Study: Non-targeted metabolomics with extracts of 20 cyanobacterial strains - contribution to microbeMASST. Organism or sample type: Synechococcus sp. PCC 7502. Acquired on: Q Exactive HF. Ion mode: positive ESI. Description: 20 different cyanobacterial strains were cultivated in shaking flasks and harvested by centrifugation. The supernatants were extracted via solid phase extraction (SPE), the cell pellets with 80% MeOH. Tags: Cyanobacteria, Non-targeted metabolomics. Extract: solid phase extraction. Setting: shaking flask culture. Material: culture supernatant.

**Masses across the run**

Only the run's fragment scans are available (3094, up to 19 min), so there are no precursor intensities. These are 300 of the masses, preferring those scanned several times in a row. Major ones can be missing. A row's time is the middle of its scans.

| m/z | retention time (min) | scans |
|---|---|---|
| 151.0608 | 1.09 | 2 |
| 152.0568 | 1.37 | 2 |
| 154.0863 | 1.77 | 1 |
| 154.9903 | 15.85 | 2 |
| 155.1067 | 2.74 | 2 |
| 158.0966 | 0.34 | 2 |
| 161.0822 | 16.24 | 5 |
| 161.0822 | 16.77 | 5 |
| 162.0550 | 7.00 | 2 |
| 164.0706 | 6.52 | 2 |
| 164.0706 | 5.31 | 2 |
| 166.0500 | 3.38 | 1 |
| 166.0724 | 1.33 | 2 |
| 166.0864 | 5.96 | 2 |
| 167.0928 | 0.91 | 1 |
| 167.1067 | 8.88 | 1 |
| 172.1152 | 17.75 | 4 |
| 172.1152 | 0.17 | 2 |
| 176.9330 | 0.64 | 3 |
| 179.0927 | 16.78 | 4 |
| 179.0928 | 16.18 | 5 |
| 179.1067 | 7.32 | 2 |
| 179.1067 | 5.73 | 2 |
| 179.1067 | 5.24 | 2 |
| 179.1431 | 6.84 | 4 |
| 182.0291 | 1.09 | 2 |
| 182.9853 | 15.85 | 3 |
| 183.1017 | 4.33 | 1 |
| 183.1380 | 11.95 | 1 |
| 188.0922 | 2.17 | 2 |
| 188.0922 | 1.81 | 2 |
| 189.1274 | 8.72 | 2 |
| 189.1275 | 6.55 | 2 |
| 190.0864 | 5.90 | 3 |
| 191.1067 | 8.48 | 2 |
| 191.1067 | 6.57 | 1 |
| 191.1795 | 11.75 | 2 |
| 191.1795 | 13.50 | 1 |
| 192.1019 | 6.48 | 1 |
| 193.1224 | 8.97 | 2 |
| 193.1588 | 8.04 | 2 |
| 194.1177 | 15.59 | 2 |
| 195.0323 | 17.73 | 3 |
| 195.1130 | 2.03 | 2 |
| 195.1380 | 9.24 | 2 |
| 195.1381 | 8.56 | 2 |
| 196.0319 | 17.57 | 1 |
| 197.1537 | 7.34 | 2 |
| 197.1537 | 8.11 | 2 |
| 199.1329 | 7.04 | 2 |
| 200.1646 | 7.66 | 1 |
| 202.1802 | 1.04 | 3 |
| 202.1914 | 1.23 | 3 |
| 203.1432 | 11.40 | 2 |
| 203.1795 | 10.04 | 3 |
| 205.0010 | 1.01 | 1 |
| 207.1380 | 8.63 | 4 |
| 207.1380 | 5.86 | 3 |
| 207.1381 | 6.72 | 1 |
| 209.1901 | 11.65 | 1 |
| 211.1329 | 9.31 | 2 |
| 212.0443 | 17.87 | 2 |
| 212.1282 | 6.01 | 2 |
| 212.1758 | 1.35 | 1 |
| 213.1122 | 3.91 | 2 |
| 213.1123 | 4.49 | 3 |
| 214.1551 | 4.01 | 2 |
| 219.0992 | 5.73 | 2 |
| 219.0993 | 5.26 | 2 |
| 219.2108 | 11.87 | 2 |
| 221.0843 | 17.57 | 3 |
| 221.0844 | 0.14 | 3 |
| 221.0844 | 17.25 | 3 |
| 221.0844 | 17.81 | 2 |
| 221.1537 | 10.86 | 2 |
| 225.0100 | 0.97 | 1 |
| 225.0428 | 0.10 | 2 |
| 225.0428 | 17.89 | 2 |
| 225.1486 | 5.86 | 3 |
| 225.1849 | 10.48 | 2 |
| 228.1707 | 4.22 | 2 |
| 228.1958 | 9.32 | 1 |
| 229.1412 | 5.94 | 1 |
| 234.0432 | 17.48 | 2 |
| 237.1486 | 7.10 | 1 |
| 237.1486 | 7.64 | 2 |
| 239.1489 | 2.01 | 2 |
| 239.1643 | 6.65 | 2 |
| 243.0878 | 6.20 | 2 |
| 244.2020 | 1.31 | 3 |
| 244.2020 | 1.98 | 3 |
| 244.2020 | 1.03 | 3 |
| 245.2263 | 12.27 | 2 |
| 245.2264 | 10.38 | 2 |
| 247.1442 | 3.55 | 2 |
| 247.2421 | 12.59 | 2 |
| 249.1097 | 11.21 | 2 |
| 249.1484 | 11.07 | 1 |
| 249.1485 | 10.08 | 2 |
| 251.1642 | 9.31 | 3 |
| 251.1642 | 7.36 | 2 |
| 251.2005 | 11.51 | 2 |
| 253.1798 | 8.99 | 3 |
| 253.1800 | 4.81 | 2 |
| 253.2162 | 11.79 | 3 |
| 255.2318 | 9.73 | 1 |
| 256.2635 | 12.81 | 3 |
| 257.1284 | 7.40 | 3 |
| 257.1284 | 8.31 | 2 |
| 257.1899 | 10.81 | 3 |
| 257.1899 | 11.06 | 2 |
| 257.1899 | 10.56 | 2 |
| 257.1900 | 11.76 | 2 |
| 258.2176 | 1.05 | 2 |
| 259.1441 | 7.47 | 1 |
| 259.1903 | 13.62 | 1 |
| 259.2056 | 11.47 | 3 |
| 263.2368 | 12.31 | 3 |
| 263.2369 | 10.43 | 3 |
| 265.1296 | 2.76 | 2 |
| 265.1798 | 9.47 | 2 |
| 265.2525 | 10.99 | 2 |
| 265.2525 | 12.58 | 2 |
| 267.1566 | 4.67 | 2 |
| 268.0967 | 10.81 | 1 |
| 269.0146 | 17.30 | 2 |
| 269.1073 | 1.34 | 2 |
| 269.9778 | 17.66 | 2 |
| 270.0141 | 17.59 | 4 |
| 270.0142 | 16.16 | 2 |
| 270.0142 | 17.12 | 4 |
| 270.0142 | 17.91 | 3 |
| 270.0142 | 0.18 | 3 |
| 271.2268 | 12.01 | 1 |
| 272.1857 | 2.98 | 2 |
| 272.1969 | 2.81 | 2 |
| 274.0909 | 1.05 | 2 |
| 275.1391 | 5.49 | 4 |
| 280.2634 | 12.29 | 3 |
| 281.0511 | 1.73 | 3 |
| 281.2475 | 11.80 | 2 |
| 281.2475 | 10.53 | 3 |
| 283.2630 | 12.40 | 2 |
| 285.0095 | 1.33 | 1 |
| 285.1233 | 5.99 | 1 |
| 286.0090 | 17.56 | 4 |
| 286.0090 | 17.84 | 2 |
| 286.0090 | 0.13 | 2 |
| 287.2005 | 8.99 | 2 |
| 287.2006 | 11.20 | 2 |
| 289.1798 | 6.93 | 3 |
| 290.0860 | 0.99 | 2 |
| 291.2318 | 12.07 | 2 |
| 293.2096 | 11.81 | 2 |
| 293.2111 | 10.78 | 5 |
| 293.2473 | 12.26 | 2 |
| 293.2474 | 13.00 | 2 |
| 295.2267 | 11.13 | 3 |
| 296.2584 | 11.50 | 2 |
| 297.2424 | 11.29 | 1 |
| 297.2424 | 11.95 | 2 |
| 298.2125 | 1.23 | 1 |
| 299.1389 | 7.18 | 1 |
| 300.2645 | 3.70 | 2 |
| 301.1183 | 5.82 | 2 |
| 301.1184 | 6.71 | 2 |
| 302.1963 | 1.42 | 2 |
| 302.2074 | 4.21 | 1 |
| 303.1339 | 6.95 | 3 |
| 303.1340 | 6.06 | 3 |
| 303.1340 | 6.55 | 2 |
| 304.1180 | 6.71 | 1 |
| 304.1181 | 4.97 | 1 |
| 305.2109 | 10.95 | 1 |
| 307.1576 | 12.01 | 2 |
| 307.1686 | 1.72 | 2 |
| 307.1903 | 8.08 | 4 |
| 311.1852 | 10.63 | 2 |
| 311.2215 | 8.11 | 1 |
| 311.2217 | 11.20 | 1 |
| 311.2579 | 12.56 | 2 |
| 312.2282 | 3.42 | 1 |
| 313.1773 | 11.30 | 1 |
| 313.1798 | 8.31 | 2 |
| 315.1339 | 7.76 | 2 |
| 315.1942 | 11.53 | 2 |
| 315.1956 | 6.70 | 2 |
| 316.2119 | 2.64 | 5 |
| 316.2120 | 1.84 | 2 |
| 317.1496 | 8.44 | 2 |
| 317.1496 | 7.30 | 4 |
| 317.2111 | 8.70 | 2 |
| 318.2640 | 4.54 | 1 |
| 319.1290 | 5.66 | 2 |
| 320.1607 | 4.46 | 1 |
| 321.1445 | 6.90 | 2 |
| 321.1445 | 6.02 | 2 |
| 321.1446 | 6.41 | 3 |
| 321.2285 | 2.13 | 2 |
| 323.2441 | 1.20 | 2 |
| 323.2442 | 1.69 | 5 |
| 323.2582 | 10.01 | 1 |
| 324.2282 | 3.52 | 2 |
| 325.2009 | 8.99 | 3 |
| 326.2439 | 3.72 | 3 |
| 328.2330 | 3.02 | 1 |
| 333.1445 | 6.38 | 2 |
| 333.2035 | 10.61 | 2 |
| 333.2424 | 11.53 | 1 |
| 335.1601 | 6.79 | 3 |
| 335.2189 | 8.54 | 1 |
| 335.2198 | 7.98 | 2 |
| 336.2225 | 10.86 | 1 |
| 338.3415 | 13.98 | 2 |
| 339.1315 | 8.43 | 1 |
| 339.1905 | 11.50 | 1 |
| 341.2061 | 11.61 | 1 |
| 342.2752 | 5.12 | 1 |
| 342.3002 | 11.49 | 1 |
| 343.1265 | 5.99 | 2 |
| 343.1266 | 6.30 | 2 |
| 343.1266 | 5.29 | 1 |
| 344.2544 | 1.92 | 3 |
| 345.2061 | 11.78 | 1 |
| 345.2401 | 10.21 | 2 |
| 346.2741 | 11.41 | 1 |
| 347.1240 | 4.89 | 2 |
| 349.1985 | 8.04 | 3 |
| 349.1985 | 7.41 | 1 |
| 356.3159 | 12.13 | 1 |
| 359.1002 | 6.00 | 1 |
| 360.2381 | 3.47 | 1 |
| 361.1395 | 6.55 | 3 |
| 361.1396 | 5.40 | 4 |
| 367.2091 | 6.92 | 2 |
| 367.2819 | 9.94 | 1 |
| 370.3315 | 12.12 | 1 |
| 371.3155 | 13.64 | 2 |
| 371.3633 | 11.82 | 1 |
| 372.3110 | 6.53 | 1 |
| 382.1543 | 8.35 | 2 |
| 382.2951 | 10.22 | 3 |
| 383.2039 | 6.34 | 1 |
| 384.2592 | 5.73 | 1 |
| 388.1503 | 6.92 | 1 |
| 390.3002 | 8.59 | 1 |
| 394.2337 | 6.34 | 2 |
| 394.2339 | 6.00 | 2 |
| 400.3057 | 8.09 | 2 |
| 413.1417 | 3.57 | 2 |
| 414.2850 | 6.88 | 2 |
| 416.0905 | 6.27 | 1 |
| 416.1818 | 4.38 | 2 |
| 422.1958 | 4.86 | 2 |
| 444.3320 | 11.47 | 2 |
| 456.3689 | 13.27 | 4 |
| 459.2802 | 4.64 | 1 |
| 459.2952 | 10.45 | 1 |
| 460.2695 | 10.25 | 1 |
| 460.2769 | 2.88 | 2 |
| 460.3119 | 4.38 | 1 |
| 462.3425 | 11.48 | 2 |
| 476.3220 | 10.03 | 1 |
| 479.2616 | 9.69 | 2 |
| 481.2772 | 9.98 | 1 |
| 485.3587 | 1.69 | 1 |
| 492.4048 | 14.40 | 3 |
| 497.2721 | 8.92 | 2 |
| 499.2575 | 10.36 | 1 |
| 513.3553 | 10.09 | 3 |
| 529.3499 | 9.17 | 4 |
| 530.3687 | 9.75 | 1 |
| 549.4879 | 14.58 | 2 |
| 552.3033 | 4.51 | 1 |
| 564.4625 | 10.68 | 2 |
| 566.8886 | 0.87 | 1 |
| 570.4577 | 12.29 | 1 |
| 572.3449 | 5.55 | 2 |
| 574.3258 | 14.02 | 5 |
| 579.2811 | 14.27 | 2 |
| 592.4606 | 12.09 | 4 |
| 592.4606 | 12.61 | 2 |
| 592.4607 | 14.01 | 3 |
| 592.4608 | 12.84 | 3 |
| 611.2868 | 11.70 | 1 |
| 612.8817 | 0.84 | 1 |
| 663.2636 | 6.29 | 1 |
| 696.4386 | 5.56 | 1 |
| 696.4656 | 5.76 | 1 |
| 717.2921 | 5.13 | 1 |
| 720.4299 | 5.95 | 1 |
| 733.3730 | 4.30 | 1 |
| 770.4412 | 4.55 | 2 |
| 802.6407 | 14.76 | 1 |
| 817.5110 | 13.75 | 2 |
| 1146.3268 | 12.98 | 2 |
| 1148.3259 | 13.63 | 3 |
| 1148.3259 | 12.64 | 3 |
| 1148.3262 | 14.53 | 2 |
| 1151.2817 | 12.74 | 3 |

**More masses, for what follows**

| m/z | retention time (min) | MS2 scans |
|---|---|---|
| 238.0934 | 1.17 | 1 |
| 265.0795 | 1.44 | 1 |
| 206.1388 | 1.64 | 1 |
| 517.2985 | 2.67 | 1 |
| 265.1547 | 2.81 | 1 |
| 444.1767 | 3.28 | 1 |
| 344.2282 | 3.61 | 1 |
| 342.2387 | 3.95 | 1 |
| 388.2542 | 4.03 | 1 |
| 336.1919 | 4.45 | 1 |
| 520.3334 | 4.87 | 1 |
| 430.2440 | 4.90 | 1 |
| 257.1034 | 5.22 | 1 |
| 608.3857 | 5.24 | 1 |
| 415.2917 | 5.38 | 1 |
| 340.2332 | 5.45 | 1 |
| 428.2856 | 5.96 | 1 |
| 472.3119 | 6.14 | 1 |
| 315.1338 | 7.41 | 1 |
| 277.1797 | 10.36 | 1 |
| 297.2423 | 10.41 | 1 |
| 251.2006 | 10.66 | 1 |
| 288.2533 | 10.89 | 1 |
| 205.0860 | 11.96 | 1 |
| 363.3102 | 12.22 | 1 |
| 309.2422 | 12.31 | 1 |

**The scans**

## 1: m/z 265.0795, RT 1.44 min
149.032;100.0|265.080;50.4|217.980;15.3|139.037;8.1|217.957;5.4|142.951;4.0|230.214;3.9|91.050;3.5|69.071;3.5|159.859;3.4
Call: Tentatively Thymidine, Cc1cn(C2CC(O)C(CO)O2)c(=O)[nH]c1=O (C10H14N2O5, [M+Na]+).
Peak assignments: 265.080 C10H14N2NaO5+ precursor; 149.032 C5H6N2NaO2+; 139.037 C5H8NaO3+
Chance of each structure for C10H14N2O5 [M+Na]+: Thymidine, Cc1cn(C2CC(O)C(CO)O2)c(=O)[nH]c1=O (61%); other (39%)

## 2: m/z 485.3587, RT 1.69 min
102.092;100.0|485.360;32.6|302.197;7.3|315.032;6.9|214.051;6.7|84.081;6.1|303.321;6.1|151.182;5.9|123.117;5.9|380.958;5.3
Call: Tentatively CC1(C)CC(OC(=O)CCC(=O)OC2CC(C)(C)N(CCO)C(C)(C)C2)CC(C)(C)N1CCO (C26H48N2O6, [M+H]+).
Peak assignments: 485.360 C26H49N2O6+ precursor; 302.197 C15H28NO5+; 123.117 C9H15+; 102.092 C5H12NO+; 84.081 C5H10N+
Chance of each structure for C26H48N2O6 [M+H]+: CC1(C)CC(OC(=O)CCC(=O)OC2CC(C)(C)N(CCO)C(C)(C)C2)CC(C)(C)N1CCO (70%); CCON1C(C)(C)CC(OC(=O)CCC(=O)OC2CC(C)(C)N(OCC)C(C)(C)C2)CC1(C)C (4%); other (26%)

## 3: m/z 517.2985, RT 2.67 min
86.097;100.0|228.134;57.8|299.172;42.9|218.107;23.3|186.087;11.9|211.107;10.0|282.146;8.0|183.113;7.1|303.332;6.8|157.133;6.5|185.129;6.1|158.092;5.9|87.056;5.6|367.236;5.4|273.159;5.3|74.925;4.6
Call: Tentatively CCC(C)C(NC(=O)C(N)CC(C)C)C(=O)NC(CC(N)=O)C(=O)NC(C)C(=O)NC(CO)C(=O)O or a related isomer (C22H40N6O8, [M+H]+).
Peak assignments: 367.236 C18H31N4O4+; 282.146 C13H20N3O4+; 228.134 C8H16N6O2+•; 186.087 C7H12N3O3+; 185.129 C9H17N2O2+; 183.113 C9H15N2O2+; 158.092 C6H12N3O2+; 87.056 C3H7N2O+; 86.097 C5H12N+

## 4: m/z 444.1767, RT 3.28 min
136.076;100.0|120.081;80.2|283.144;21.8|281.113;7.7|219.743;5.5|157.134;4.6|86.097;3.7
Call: Tentatively Tyr-Phe-Asp, NC(Cc1ccc(O)cc1)C(=O)NC(Cc1ccccc1)C(=O)NC(CC(=O)O)C(=O)O or a related isomer (C22H25N3O7, [M+H]+).
Peak assignments: 283.144 C17H19N2O2+; 281.113 C13H17N2O5+; 157.134 C8H17N2O+; 136.076 C8H10NO+; 120.081 C8H10N+

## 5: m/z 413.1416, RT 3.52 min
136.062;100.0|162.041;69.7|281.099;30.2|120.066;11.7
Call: Level 2: N6-Threonylcarbamoyladenosine | C15H20N6O8 | [M+H]+ | CC(O)C(NC(=O)Nc1ncnc2c1ncn2C1OC(CO)C(O)C1O)C(=O)O.
Peak assignments: 136.062 C5H6N5+ protonated adenine; 120.066 C4H10NO3+

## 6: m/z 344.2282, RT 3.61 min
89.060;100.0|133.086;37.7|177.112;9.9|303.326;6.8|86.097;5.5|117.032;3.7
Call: heptaethylene glycol, OCCOCCOCCOCCOCCOCCOCCO; C14H30O8, [M+NH4]+. No standard was run.
Peak assignments: 177.112 C8H17O4+; 133.086 C6H13O3+; 89.060 C4H9O2+
Chance of each structure for C14H30O8 [M+NH4]+: heptaethylene glycol, OCCOCCOCCOCCOCCOCCOCCO (93%); other (7%)

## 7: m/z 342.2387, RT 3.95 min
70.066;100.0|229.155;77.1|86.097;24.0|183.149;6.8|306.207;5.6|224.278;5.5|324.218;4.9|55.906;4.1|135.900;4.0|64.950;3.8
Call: diprotin A, CCC(C)C(N)C(=O)N1CCCC1C(=O)NC(C(=O)O)C(C)CC or a close isomer (C17H31N3O4, [M+H]+).
Peak assignments: 229.155 C11H21N2O3+; 183.149 C10H19N2O+; 86.097 C5H12N+; 70.066 C4H8N+
Chance of each structure for C17H31N3O4 [M+H]+: diprotin A, CCC(C)C(N)C(=O)N1CCCC1C(=O)NC(C(=O)O)C(C)CC (15%); Leu-Pro-Ile, CCC(C)C(NC(=O)C1CCCN1C(=O)C(N)CC(C)C)C(=O)O (4%); Ile-Pro-Leu, CCC(C)C(N)C(=O)N1CCCC1C(=O)NC(CC(C)C)C(=O)O (4%); other (77%)

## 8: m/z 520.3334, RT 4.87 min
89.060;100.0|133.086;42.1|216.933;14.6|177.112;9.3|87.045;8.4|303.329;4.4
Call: Tentative: undecaethylene glycol (C22H46O12, [M+NH4]+), C(COCCOCCOCCOCCO)OCCOCCOCCOCCOCCOCCO, or a close isomer.
Peak assignments: 177.112 C8H17O4+; 133.086 C6H13O3+; 89.060 C4H9O2+; 87.045 C4H7O2+

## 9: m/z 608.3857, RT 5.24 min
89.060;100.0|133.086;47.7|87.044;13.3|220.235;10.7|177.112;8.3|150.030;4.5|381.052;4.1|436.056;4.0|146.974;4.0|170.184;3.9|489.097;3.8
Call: HO-PEG13-OH, OCCOCCOCCOCCOCCOCCOCCOCCOCCOCCOCCOCCOCCO; C26H54O14, [M+NH4]+. No standard was run. Likely class: Organooxygen compounds.
Peak assignments: 177.112 C8H17O4+; 133.086 C6H13O3+; 89.060 C4H9O2+; 87.044 C4H7O2+
Chance of each structure for C26H54O14 [M+NH4]+: HO-PEG13-OH, OCCOCCOCCOCCOCCOCCOCCOCCOCCOCCOCCOCCOCCO (95%); other (5%)

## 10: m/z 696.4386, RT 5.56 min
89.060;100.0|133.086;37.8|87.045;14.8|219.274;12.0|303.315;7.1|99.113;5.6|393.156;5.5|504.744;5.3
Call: Likely HO-PEG15-OH, OCCOCCOCCOCCOCCOCCOCCOCCOCCOCCOCCOCCOCCOCCOCCO (C30H62O16, [M+NH4]+). Likely class: Organooxygen compounds.
Peak assignments: 133.086 C6H13O3+; 89.060 C4H9O2+; 87.045 C4H7O2+
Chance of each structure for C30H62O16 [M+NH4]+: HO-PEG15-OH, OCCOCCOCCOCCOCCOCCOCCOCCOCCOCCOCCOCCOCCOCCOCCO (86%); other (14%)

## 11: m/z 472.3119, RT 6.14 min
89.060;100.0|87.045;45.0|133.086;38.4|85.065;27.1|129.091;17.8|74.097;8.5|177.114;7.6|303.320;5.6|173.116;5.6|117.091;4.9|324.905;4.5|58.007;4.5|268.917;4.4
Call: Tentatively C=CCOCCOCCOCCOCCOCCOCCOCCOCCOCCO (C21H42O10, [M+NH4]+).
Peak assignments: 177.114 C8H17O4+; 133.086 C6H13O3+; 129.091 C7H13O2+; 117.091 C6H13O2+; 89.060 C4H9O2+; 87.045 C4H7O2+; 85.065 C5H9O+
Chance of each structure for C21H42O10 [M+NH4]+: C=CCOCCOCCOCCOCCOCCOCCOCCOCCOCCO (61%); other (39%)

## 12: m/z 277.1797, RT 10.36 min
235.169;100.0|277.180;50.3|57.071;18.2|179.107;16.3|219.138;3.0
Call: Tentatively (2,6-ditert-butyl-4-formylphenyl) acetate, CC(=O)Oc1c(C(C)(C)C)cc(C=O)cc1C(C)(C)C or a related isomer (C17H24O3, [M+H]+).
Peak assignments: 277.180 C17H25O3+ precursor; 235.169 C15H23O2+ (loss of C2H2O); 179.107 C11H15O2+ (loss of C6H10O); 57.071 C4H9+
Chance of each structure for C17H24O3 [M+H]+: (2,6-ditert-butyl-4-formylphenyl) acetate, CC(=O)Oc1c(C(C)(C)C)cc(C=O)cc1C(C)(C)C (23%); (2,4-ditert-butyl-6-formylphenyl) acetate, CC(=O)Oc1c(C=O)cc(C(C)(C)C)cc1C(C)(C)C (5%); (3,6-ditert-butyl-2-formylphenyl) acetate, CC(=O)Oc1c(C(C)(C)C)ccc(C(C)(C)C)c1C=O (3%); CC(=O)OC=C1C=C(C(C)(C)C)C(=O)C(C(C)(C)C)=C1 (3%); other (66%)

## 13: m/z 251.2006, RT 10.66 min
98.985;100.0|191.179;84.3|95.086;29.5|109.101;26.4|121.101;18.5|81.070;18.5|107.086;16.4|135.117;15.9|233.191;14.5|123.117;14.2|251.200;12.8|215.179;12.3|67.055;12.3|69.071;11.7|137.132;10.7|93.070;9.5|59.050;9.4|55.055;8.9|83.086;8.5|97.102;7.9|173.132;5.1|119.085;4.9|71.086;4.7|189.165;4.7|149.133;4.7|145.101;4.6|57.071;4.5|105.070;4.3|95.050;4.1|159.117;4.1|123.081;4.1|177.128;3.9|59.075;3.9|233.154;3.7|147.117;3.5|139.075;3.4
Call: Tentatively Sclareolide, CC1(C)CCCC2(C)C1CCC1(C)OC(=O)CC12 (C16H26O2, [M+H]+). Likely class: Naphthofurans.
Peak assignments: 251.200 C16H27O2+ precursor; 233.191 C16H25O+ (loss of H2O); 191.179 C14H23+ (loss of C2H4O2); 189.165 C14H21+ (loss of C2H6O2); 149.133 C11H17+; 137.132 C10H17+; 135.117 C10H15+; 123.117 C9H15+; 123.081 C8H11O+; 121.101 C9H13+; 119.085 C9H11+; 109.101 C8H13+; 107.086 C8H11+; 105.070 C8H9+; 97.102 C7H13+; 95.086 C7H11+; 95.050 C6H7O+; 93.070 C7H9+; 83.086 C6H11+; 81.070 C6H9+; 71.086 C5H11+; 69.071 C5H9+; 67.055 C5H7+; 59.050 C3H7O+; 57.071 C4H9+; 55.055 C4H7+
Chance of each structure for C16H26O2 [M+H]+: Sclareolide, CC1(C)CCCC2(C)C1CCC1(C)OC(=O)CC12 (63%); CC1CCC2C(C)(C)CCCC23OC(=O)CC13C (7%); CC1CC2C(C)(C)CCCC2(C)C2CC(=O)OC12 (6%); CC1CCC2C(C)(C)CCCC23CC(=O)OC13C (5%); CC1CCCC2(C)C1CCC(C)C21CCC(=O)O1 (3%); other (16%)

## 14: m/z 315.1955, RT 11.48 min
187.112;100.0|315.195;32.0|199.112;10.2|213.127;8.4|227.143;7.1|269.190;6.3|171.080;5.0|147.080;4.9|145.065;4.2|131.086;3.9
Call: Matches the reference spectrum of 1,4a-dimethyl-9-oxo-7-propan-2-yl-3,4,10,10a-tetrahydro-2H-phenanthrene-1-carboxylic acid. Formula C20H26O3, ion [M+H]+, structure CC(C)c1ccc2c(c1)C(=O)CC1C(C)(C(=O)O)CCCC21C.
Peak assignments: 315.195 C20H27O3+ precursor; 227.143 C16H19O+ (loss of C4H8O2); 213.127 C15H17O+; 199.112 C14H15O+; 187.112 C13H15O+; 171.080 C12H11O+; 147.080 C10H11O+; 145.065 C10H9O+; 131.086 C10H11+

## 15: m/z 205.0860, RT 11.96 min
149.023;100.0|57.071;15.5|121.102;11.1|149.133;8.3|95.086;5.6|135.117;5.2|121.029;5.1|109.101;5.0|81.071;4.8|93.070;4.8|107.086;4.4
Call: Tentatively Monobutyl phthalate, CCCCOC(=O)c1ccccc1C(=O)O (C12H14O4, [M+H-H2O]+).
Peak assignments: 149.023 C8H5O3+ (loss of C4H8); 121.102 C9H13+ (loss of C3O3); 121.029 C7H5O2+ (loss of C5H8O); 107.086 C8H11+ (loss of C4H2O3); 93.070 C7H9+; 81.071 C6H9+; 57.071 C4H9+
Chance of each structure for C12H14O4 [M+H-H2O]+: Monobutyl phthalate, CCCCOC(=O)c1ccccc1C(=O)O (56%); other (44%)

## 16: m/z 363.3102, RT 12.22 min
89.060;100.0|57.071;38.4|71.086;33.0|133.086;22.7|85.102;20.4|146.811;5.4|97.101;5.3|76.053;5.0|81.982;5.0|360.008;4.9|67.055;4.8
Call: Likely 3,6,9,12-Tetraoxatetracosan-1-ol, CCCCCCCCCCCCOCCOCCOCCOCCO or a close isomer (C20H42O5, [M+H]+).
Peak assignments: 97.101 C7H13+; 85.102 C6H13+; 71.086 C5H11+; 67.055 C5H7+; 57.071 C4H9+

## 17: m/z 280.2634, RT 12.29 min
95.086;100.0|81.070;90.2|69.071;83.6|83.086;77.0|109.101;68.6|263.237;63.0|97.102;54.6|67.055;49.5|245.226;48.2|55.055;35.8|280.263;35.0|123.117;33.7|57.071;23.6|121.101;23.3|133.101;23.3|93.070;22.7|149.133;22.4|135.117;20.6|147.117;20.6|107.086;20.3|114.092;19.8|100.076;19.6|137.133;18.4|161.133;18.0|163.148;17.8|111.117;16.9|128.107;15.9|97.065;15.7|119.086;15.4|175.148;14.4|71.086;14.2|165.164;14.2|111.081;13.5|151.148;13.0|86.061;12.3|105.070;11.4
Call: A weak lead: FA 18:2 amide, C18H33NO, [M+H]+.
Peak assignments: 280.263 C18H34NO+ precursor; 263.237 C18H31O+ (loss of NH3); 245.226 C18H29+ (loss of H2O + NH3); 165.164 C12H21+; 163.148 C12H19+; 151.148 C11H19+; 149.133 C11H17+; 147.117 C11H15+; 137.133 C10H17+; 135.117 C10H15+; 133.101 C10H13+; 128.107 C7H14NO+; 123.117 C9H15+; 121.101 C9H13+; 119.086 C9H11+; 114.092 C6H12NO+; 111.117 C8H15+; 111.081 C7H11O+; 109.101 C8H13+; 107.086 C8H11+; 105.070 C8H9+; 100.076 C5H10NO+; 97.102 C7H13+; 97.065 C6H9O+; 95.086 C7H11+; 93.070 C7H9+; 86.061 C4H8NO+; 83.086 C6H11+; 81.070 C6H9+; 71.086 C5H11+; 69.071 C5H9+; 67.055 C5H7+; 57.071 C4H9+; 55.055 C4H7+

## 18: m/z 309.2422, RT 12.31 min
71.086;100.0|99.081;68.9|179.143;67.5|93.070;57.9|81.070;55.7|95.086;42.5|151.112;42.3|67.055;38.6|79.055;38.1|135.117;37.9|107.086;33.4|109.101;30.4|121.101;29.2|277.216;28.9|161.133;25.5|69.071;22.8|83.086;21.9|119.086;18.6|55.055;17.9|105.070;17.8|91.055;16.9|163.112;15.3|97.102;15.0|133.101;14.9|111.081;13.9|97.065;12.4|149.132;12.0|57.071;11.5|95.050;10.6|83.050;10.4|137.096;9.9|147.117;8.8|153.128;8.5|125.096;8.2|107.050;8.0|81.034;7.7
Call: A weak lead: FA 18:3;O methyl ester, C19H32O3, [M+H]+.
Peak assignments: 277.216 C18H29O2+ (loss of CH4O); 179.143 C12H19O+; 163.112 C11H15O+; 161.133 C12H17+; 153.128 C10H17O+; 151.112 C10H15O+; 149.132 C11H17+; 147.117 C11H15+; 137.096 C9H13O+; 135.117 C10H15+; 133.101 C10H13+; 125.096 C8H13O+; 121.101 C9H13+; 119.086 C9H11+; 111.081 C7H11O+; 109.101 C8H13+; 107.086 C8H11+; 107.050 C7H7O+; 105.070 C8H9+; 99.081 C6H11O+; 97.102 C7H13+; 97.065 C6H9O+; 95.086 C7H11+; 95.050 C6H7O+; 93.070 C7H9+; 91.055 C7H7+; 83.086 C6H11+; 83.050 C5H7O+; 81.070 C6H9+; 81.034 C5H5O+; 79.055 C6H7+; 71.086 C5H11+; 69.071 C5H9+; 67.055 C5H7+; 57.071 C4H9+; 55.055 C4H7+

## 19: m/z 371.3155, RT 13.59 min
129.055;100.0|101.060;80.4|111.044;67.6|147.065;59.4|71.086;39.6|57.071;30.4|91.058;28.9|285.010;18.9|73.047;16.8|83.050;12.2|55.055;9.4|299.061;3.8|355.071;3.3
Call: Putatively Di(2-ethylhexyl) adipate (C22H42O4, [M+H]+): CCCCC(CC)COC(=O)CCCCC(=O)OCC(CC)CCCC.
Peak assignments: 147.065 C6H11O4+; 129.055 C6H9O3+; 111.044 C6H7O2+; 101.060 C5H9O2+; 83.050 C5H7O+; 71.086 C5H11+; 57.071 C4H9+; 55.055 C4H7+

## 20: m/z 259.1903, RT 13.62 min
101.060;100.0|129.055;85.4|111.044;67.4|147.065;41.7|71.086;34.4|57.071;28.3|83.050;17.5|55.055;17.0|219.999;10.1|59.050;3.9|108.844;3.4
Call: Likely Mono(2-ethylhexyl) adipate, CCCCC(CC)COC(=O)CCCCC(=O)O or a close isomer (C14H26O4, [M+H]+).
Peak assignments: 147.065 C6H11O4+; 129.055 C6H9O3+; 111.044 C6H7O2+; 101.060 C5H9O2+; 83.050 C5H7O+; 71.086 C5H11+; 57.071 C4H9+; 55.055 C4H7+
Chance of each structure for C14H26O4 [M+H]+: Mono(2-ethylhexyl) adipate, CCCCC(CC)COC(=O)CCCCC(=O)O (40%); Diisobutyl adipate, CC(C)COC(=O)CCCCC(=O)OCC(C)C (4%); other (56%)

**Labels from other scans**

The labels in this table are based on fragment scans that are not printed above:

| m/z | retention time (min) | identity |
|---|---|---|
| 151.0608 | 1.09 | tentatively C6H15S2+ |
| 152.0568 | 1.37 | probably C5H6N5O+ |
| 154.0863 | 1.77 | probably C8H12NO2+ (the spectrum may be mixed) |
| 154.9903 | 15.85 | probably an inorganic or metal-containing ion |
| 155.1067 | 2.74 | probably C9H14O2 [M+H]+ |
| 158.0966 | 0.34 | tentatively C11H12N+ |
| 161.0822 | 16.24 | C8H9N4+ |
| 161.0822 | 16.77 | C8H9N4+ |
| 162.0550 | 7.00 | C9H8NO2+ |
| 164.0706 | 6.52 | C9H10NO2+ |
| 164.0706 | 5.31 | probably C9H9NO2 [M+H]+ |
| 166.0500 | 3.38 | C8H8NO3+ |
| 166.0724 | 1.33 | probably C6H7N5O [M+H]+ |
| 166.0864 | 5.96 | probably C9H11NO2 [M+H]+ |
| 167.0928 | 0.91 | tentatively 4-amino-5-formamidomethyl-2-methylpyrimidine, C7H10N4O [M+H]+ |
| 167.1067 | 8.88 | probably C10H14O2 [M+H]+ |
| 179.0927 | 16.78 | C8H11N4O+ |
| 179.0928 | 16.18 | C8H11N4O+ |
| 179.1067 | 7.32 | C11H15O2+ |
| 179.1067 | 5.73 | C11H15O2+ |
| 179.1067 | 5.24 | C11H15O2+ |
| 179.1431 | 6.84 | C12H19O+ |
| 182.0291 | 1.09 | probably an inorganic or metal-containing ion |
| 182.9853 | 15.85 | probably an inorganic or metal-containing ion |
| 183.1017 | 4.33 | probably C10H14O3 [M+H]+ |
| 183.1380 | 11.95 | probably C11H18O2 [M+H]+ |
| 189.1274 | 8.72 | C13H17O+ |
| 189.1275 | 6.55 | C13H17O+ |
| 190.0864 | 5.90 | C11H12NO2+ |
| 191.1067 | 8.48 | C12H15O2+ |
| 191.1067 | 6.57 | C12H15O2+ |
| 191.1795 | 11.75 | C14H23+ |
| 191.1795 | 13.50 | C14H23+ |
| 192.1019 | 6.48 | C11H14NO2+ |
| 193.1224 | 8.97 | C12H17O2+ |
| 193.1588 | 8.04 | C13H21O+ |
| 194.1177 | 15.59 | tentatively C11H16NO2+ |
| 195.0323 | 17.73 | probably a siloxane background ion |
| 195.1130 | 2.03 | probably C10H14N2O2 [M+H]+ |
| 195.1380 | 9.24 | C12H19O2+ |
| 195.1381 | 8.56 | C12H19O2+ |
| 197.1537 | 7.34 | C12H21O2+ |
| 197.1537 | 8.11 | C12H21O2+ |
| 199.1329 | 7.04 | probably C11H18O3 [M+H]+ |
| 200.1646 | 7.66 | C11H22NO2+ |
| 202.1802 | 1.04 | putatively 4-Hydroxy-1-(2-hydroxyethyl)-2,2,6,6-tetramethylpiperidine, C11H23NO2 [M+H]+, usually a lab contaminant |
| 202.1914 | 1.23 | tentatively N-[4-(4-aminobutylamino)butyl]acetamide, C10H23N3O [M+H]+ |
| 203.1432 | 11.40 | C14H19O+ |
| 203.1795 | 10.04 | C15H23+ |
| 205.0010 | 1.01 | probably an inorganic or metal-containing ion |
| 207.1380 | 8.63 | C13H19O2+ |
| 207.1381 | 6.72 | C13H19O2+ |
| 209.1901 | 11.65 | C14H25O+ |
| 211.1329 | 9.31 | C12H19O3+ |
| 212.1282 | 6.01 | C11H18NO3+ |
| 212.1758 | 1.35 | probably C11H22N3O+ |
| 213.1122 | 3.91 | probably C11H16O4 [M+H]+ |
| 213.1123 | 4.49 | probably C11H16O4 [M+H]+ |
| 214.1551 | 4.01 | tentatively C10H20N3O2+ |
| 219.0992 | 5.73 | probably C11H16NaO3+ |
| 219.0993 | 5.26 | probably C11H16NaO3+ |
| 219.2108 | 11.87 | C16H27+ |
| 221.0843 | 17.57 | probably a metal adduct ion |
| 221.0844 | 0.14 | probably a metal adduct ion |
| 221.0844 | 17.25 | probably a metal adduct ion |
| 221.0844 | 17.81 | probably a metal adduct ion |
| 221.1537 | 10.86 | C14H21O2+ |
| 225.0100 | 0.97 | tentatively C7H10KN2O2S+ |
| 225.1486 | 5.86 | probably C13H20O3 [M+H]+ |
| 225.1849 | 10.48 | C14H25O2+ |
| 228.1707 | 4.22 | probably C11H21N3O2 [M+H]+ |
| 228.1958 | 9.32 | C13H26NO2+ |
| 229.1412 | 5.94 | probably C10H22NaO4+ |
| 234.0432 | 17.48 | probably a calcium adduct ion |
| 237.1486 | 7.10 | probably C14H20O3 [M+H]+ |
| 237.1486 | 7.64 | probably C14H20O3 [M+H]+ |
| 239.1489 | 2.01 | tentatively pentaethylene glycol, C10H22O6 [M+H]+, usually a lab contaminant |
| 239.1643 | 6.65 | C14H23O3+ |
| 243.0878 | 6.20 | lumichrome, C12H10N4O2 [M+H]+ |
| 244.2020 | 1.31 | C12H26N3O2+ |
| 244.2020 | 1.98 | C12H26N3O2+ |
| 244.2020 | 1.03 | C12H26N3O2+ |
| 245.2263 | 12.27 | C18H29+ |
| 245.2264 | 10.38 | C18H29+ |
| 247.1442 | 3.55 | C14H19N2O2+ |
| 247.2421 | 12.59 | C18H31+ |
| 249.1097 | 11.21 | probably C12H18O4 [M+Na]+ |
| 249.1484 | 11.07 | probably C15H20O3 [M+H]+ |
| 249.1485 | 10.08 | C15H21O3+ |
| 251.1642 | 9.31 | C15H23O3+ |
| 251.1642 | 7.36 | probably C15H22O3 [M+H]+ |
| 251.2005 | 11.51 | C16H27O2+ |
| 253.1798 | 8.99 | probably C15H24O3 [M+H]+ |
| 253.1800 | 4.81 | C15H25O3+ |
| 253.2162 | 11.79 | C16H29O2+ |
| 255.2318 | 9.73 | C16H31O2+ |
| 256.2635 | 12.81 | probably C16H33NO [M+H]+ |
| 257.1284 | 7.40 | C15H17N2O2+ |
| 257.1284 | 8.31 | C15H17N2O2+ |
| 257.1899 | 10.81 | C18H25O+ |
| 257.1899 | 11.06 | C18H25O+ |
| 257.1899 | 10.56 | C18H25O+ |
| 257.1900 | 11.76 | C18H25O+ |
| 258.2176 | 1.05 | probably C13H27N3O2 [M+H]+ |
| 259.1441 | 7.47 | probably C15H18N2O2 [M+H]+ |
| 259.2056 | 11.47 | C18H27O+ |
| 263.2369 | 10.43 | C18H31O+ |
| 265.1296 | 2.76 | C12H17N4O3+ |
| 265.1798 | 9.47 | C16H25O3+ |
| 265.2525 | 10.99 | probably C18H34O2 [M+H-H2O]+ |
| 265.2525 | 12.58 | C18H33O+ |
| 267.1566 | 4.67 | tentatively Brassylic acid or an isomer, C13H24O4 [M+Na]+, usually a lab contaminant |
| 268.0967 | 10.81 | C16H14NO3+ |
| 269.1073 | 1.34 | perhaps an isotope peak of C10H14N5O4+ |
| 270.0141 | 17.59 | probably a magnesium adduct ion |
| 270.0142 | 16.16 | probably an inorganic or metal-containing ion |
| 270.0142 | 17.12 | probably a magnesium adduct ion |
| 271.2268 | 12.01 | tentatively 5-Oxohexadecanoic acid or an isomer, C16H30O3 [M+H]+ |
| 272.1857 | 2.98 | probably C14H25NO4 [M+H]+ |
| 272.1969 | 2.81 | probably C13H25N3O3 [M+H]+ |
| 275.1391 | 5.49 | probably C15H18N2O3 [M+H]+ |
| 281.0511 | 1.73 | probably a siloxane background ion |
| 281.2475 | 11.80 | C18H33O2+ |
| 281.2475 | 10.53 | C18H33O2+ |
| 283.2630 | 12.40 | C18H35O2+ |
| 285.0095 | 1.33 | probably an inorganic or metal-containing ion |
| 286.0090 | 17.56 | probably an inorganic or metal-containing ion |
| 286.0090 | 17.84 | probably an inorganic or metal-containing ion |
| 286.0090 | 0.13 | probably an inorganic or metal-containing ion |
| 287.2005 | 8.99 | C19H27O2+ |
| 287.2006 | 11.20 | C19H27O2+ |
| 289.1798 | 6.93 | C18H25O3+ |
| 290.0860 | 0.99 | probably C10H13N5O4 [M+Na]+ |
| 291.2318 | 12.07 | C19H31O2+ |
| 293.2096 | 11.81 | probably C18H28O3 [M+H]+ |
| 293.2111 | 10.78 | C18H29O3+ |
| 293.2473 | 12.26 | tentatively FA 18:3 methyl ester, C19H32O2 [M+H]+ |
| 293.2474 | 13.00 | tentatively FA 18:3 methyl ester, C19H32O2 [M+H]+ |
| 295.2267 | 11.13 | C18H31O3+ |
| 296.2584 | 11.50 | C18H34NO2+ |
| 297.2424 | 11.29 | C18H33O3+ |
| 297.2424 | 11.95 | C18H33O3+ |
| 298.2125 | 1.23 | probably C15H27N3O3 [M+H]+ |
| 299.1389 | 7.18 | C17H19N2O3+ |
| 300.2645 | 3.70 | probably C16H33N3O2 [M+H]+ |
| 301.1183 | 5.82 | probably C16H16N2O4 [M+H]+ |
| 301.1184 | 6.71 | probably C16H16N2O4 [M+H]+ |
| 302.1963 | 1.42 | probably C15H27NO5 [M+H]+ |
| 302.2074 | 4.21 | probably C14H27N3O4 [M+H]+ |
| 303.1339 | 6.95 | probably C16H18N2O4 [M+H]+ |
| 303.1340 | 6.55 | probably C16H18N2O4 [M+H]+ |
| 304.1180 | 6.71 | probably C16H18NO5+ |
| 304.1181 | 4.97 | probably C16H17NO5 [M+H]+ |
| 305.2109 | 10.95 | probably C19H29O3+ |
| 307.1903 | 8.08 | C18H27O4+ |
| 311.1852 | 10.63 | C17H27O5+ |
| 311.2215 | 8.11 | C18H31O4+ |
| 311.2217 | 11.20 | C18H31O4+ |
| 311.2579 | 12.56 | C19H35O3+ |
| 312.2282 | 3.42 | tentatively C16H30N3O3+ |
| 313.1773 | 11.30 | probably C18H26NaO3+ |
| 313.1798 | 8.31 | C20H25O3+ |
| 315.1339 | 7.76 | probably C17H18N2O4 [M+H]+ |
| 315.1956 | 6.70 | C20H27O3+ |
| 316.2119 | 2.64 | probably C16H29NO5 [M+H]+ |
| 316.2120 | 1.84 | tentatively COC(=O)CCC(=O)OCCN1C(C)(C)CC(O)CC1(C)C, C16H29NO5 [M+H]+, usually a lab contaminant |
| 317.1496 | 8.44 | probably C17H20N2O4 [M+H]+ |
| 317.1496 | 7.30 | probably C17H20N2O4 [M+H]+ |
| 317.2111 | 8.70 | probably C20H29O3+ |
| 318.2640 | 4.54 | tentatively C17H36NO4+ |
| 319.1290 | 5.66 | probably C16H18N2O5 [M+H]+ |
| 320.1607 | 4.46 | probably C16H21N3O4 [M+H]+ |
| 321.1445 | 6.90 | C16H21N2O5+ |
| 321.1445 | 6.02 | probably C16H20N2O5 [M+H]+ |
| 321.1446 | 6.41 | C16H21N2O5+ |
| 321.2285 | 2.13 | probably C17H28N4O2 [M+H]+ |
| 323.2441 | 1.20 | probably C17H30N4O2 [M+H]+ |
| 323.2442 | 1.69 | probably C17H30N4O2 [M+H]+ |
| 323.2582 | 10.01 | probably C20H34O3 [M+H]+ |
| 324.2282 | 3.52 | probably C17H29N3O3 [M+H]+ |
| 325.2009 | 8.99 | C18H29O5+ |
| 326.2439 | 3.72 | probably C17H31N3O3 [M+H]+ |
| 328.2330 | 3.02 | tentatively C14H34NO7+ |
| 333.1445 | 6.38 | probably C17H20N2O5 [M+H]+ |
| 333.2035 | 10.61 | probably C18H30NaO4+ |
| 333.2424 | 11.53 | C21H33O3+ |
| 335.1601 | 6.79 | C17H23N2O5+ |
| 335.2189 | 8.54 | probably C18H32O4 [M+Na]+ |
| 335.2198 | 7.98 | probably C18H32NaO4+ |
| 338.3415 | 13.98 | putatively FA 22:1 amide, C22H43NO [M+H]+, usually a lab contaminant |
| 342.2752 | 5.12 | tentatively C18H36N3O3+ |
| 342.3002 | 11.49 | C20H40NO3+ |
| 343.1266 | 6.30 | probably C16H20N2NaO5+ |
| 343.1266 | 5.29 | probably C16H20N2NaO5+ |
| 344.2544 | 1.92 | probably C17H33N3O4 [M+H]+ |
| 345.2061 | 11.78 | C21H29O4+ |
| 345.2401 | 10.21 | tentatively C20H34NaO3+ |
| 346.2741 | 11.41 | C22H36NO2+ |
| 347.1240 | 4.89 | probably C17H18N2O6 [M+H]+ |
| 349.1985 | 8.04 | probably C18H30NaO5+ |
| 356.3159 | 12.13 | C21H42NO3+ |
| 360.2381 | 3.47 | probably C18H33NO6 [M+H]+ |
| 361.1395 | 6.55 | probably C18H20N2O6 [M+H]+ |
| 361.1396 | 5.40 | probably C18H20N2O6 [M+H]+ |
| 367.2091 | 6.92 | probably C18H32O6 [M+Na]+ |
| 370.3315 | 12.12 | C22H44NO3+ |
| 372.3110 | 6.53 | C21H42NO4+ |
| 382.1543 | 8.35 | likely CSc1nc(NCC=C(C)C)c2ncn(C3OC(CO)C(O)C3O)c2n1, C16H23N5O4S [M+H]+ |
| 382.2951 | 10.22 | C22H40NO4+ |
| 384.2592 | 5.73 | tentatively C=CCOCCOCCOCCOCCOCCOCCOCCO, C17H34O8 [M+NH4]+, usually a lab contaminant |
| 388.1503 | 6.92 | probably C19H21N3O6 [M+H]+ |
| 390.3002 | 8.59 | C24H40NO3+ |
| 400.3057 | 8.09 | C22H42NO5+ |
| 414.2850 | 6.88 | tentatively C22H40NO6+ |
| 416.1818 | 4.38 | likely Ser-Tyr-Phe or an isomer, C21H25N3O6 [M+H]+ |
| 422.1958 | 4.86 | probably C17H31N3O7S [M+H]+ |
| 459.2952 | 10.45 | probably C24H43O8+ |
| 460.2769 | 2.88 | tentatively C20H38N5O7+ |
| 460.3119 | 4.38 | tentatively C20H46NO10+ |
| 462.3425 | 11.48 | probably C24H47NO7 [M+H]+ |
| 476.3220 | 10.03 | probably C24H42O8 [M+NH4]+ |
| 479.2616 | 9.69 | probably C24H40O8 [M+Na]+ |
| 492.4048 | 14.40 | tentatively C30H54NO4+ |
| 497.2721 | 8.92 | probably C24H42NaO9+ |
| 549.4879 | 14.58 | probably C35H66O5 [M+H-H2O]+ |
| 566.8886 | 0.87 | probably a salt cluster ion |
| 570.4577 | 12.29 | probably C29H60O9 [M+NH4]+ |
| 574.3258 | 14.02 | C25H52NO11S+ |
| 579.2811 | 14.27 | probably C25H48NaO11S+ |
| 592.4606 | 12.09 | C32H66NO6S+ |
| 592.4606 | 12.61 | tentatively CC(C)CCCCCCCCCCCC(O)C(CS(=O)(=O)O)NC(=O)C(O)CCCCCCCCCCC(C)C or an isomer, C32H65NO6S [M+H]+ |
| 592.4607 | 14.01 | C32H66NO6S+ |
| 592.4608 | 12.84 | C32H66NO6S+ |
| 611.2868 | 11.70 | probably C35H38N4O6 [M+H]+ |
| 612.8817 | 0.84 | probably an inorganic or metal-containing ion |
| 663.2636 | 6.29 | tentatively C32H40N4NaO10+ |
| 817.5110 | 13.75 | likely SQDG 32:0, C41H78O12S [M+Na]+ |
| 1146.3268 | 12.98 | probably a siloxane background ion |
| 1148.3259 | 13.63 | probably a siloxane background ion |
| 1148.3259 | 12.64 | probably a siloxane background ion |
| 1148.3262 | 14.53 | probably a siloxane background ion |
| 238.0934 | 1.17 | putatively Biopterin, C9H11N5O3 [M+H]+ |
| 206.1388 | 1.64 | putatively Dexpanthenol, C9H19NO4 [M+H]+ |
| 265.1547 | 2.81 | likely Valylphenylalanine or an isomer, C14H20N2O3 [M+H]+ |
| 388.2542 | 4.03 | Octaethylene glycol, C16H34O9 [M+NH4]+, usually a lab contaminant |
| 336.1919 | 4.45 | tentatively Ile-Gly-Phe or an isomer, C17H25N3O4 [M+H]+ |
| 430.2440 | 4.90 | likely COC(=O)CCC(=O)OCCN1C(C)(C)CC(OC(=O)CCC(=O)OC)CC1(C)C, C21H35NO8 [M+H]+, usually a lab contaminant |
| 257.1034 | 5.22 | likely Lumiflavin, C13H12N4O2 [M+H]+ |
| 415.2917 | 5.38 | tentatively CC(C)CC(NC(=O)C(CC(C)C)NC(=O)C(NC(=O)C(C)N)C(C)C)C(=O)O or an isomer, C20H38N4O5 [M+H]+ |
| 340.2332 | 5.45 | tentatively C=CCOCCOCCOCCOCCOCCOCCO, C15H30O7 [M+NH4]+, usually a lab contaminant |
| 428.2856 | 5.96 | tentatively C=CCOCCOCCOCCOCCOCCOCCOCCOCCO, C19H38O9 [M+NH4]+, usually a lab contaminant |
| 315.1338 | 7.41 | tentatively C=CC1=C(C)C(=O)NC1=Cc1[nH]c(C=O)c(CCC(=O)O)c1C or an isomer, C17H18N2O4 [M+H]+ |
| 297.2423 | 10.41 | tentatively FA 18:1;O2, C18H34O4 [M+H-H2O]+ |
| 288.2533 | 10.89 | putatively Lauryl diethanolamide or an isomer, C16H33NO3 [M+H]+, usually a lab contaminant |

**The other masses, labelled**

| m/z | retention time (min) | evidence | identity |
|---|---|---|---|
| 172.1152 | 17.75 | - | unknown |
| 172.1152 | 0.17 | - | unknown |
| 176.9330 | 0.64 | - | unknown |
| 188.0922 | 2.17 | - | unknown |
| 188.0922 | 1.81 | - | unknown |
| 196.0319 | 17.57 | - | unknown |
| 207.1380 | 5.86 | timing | probably [M+H-H2O]+ of the molecule that gives 225.1486 (C13H20O3) |
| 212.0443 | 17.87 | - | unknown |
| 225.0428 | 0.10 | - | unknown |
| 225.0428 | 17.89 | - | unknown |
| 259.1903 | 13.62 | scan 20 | likely Mono(2-ethylhexyl) adipate or an isomer, C14H26O4 [M+H]+, usually a lab contaminant |
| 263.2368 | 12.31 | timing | probably [M+H-NH3]+ of the molecule that gives 280.2634 (tentatively FA 18:2 amide) |
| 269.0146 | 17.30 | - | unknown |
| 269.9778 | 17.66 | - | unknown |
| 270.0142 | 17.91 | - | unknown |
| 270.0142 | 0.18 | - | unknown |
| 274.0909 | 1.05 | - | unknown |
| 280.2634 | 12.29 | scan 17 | tentatively FA 18:2 amide, C18H33NO [M+H]+ |
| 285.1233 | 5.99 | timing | probably [M+H-2H2O]+ of the molecule that gives 321.1445 (C16H20N2O5) |
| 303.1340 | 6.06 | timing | probably [M+H-H2O]+ of the molecule that gives 321.1445 (C16H20N2O5) |
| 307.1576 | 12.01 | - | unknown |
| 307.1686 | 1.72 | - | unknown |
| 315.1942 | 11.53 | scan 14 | putatively 1,4a-dimethyl-9-oxo-7-propan-2-yl-3,4,10,10a-tetrahydro-2H-phenanthrene-1-carboxylic acid, C20H26O3 [M+H]+ |
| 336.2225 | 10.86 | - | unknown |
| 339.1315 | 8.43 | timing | probably [M+Na]+ of the molecule that gives 317.1496 (C17H20N2O4) |
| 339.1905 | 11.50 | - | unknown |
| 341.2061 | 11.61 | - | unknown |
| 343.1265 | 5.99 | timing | probably [M+Na]+ of the molecule that gives 321.1445 (C16H20N2O5) |
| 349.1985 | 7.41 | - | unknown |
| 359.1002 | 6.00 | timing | probably [M+K]+ of the molecule that gives 321.1445 (C16H20N2O5) |
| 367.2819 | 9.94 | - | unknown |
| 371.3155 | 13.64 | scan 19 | putatively Di(2-ethylhexyl) adipate, C22H42O4 [M+H]+, usually a lab contaminant |
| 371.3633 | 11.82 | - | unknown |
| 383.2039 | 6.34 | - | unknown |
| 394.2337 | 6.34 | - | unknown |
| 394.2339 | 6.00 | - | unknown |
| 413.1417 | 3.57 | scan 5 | putatively N6-Threonylcarbamoyladenosine, C15H20N6O8 [M+H]+ |
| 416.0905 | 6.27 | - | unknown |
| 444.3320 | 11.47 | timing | probably [M+H-H2O]+ of the molecule that gives 462.3425 (C24H47NO7) |
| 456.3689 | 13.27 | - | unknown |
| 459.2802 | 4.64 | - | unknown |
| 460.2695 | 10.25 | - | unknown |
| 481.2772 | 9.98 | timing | probably [M+Na]+ of the molecule that gives 476.3220 (C24H42O8) |
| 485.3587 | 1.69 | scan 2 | tentatively CC1(C)CC(OC(=O)CCC(=O)OC2CC(C)(C)N(CCO)C(C)(C)C2)CC(C)(C)N1CCO, C26H48N2O6 [M+H]+, usually a lab contaminant |
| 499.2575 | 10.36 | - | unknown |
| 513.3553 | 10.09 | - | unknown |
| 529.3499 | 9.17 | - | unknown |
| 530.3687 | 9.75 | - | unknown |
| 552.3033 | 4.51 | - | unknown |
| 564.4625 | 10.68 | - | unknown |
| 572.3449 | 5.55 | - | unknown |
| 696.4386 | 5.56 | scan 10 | likely HO-PEG15-OH, C30H62O16 [M+NH4]+, usually a lab contaminant |
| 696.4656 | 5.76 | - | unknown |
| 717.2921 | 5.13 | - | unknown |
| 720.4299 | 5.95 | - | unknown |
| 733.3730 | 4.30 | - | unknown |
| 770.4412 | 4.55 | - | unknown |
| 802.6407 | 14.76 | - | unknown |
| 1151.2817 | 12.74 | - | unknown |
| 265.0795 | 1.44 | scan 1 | tentatively Thymidine, C10H14N2O5 [M+Na]+ |
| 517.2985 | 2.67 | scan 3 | tentatively CCC(C)C(NC(=O)C(N)CC(C)C)C(=O)NC(CC(N)=O)C(=O)NC(C)C(=O)NC(CO)C(=O)O or an isomer, C22H40N6O8 [M+H]+ |
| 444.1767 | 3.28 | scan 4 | tentatively Tyr-Phe-Asp or an isomer, C22H25N3O7 [M+H]+ |
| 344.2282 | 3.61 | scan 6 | heptaethylene glycol, C14H30O8 [M+NH4]+, usually a lab contaminant |
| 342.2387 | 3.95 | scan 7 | diprotin A or an isomer, C17H31N3O4 [M+H]+ |
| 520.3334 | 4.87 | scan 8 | tentatively undecaethylene glycol or an isomer, C22H46O12 [M+NH4]+, usually a lab contaminant |
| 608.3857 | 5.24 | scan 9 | HO-PEG13-OH, C26H54O14 [M+NH4]+, usually a lab contaminant |
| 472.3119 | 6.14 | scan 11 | tentatively C=CCOCCOCCOCCOCCOCCOCCOCCOCCOCCO, C21H42O10 [M+NH4]+, usually a lab contaminant |
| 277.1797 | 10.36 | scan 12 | tentatively (2,6-ditert-butyl-4-formylphenyl) acetate or an isomer, C17H24O3 [M+H]+, usually a lab contaminant |
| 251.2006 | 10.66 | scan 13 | tentatively Sclareolide, C16H26O2 [M+H]+ |
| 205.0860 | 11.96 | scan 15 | tentatively Monobutyl phthalate, C12H14O4 [M+H-H2O]+, usually a lab contaminant |
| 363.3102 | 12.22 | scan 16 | likely 3,6,9,12-Tetraoxatetracosan-1-ol or an isomer, C20H42O5 [M+H]+, usually a lab contaminant |
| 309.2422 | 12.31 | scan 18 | tentatively FA 18:3;O methyl ester, C19H32O3 [M+H]+ |

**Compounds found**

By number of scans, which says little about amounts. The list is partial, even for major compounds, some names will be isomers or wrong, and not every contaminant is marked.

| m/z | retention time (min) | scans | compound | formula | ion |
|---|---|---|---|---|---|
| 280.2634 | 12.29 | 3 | tentatively FA 18:2 amide | C18H33NO | [M+H]+ |
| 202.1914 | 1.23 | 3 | tentatively N-[4-(4-aminobutylamino)butyl]acetamide | C10H23N3O | [M+H]+ |
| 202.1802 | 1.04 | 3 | putatively 4-Hydroxy-1-(2-hydroxyethyl)-2,2,6,6-tetramethylpiperidine, usually a lab contaminant | C11H23NO2 | [M+H]+ |
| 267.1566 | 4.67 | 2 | tentatively Brassylic acid or an isomer, usually a lab contaminant | C13H24O4 | [M+Na]+ |
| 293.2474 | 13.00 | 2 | tentatively FA 18:3 methyl ester | C19H32O2 | [M+H]+ |
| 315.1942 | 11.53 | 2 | putatively 1,4a-dimethyl-9-oxo-7-propan-2-yl-3,4,10,10a-tetrahydro-2H-phenanthrene-1-carboxylic acid | C20H26O3 | [M+H]+ |
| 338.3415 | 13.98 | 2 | putatively FA 22:1 amide, usually a lab contaminant | C22H43NO | [M+H]+ |
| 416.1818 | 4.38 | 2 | likely Ser-Tyr-Phe or an isomer | C21H25N3O6 | [M+H]+ |
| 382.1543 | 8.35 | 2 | likely CSc1nc(NCC=C(C)C)c2ncn(C3OC(CO)C(O)C3O)c2n1 | C16H23N5O4S | [M+H]+ |
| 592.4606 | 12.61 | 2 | tentatively CC(C)CCCCCCCCCCCC(O)C(CS(=O)(=O)O)NC(=O)C(O)CCCCCCCCCCC(C)C or an isomer | C32H65NO6S | [M+H]+ |
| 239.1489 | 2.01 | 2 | tentatively pentaethylene glycol, usually a lab contaminant | C10H22O6 | [M+H]+ |
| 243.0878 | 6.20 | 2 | lumichrome | C12H10N4O2 | [M+H]+ |
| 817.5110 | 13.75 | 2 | likely SQDG 32:0 | C41H78O12S | [M+Na]+ |
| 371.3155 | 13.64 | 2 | putatively Di(2-ethylhexyl) adipate, usually a lab contaminant | C22H42O4 | [M+H]+ |
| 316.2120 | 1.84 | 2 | tentatively COC(=O)CCC(=O)OCCN1C(C)(C)CC(O)CC1(C)C, usually a lab contaminant | C16H29NO5 | [M+H]+ |
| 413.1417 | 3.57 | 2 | putatively N6-Threonylcarbamoyladenosine | C15H20N6O8 | [M+H]+ |
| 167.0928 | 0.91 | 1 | tentatively 4-amino-5-formamidomethyl-2-methylpyrimidine | C7H10N4O | [M+H]+ |
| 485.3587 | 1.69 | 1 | tentatively CC1(C)CC(OC(=O)CCC(=O)OC2CC(C)(C)N(CCO)C(C)(C)C2)CC(C)(C)N1CCO, usually a lab contaminant | C26H48N2O6 | [M+H]+ |
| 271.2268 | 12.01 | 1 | tentatively 5-Oxohexadecanoic acid or an isomer | C16H30O3 | [M+H]+ |
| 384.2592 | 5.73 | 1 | tentatively C=CCOCCOCCOCCOCCOCCOCCOCCO, usually a lab contaminant | C17H34O8 | [M+NH4]+ |
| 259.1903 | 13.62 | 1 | likely Mono(2-ethylhexyl) adipate or an isomer, usually a lab contaminant | C14H26O4 | [M+H]+ |
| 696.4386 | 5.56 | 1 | likely HO-PEG15-OH, usually a lab contaminant | C30H62O16 | [M+NH4]+ |
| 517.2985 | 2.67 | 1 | tentatively CCC(C)C(NC(=O)C(N)CC(C)C)C(=O)NC(CC(N)=O)C(=O)NC(C)C(=O)NC(CO)C(=O)O or an isomer | C22H40N6O8 | [M+H]+ |
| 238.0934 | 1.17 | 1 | putatively Biopterin | C9H11N5O3 | [M+H]+ |
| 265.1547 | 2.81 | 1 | likely Valylphenylalanine or an isomer | C14H20N2O3 | [M+H]+ |
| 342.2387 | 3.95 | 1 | diprotin A or an isomer | C17H31N3O4 | [M+H]+ |
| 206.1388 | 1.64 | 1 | putatively Dexpanthenol | C9H19NO4 | [M+H]+ |
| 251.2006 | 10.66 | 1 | tentatively Sclareolide | C16H26O2 | [M+H]+ |
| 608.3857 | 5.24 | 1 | HO-PEG13-OH, usually a lab contaminant | C26H54O14 | [M+NH4]+ |
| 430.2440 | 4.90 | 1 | likely COC(=O)CCC(=O)OCCN1C(C)(C)CC(OC(=O)CCC(=O)OC)CC1(C)C, usually a lab contaminant | C21H35NO8 | [M+H]+ |
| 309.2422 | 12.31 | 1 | tentatively FA 18:3;O methyl ester | C19H32O3 | [M+H]+ |
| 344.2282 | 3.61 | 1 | heptaethylene glycol, usually a lab contaminant | C14H30O8 | [M+NH4]+ |
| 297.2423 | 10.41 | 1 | tentatively FA 18:1;O2 | C18H34O4 | [M+H-H2O]+ |
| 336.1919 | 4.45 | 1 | tentatively Ile-Gly-Phe or an isomer | C17H25N3O4 | [M+H]+ |
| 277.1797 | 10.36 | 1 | tentatively (2,6-ditert-butyl-4-formylphenyl) acetate or an isomer, usually a lab contaminant | C17H24O3 | [M+H]+ |
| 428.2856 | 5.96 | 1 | tentatively C=CCOCCOCCOCCOCCOCCOCCOCCOCCO, usually a lab contaminant | C19H38O9 | [M+NH4]+ |
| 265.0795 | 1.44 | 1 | tentatively Thymidine | C10H14N2O5 | [M+Na]+ |
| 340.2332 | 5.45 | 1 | tentatively C=CCOCCOCCOCCOCCOCCOCCO, usually a lab contaminant | C15H30O7 | [M+NH4]+ |
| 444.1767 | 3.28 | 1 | tentatively Tyr-Phe-Asp or an isomer | C22H25N3O7 | [M+H]+ |
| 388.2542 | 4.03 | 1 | Octaethylene glycol, usually a lab contaminant | C16H34O9 | [M+NH4]+ |
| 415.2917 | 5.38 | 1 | tentatively CC(C)CC(NC(=O)C(CC(C)C)NC(=O)C(NC(=O)C(C)N)C(C)C)C(=O)O or an isomer | C20H38N4O5 | [M+H]+ |
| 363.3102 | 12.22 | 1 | likely 3,6,9,12-Tetraoxatetracosan-1-ol or an isomer, usually a lab contaminant | C20H42O5 | [M+H]+ |
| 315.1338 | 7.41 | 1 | tentatively C=CC1=C(C)C(=O)NC1=Cc1[nH]c(C=O)c(CCC(=O)O)c1C or an isomer | C17H18N2O4 | [M+H]+ |
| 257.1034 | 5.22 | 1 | likely Lumiflavin | C13H12N4O2 | [M+H]+ |
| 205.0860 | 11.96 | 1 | tentatively Monobutyl phthalate, usually a lab contaminant | C12H14O4 | [M+H-H2O]+ |
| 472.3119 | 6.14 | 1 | tentatively C=CCOCCOCCOCCOCCOCCOCCOCCOCCOCCO, usually a lab contaminant | C21H42O10 | [M+NH4]+ |
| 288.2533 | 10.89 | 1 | putatively Lauryl diethanolamide or an isomer, usually a lab contaminant | C16H33NO3 | [M+H]+ |
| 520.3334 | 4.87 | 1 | tentatively undecaethylene glycol or an isomer, usually a lab contaminant | C22H46O12 | [M+NH4]+ |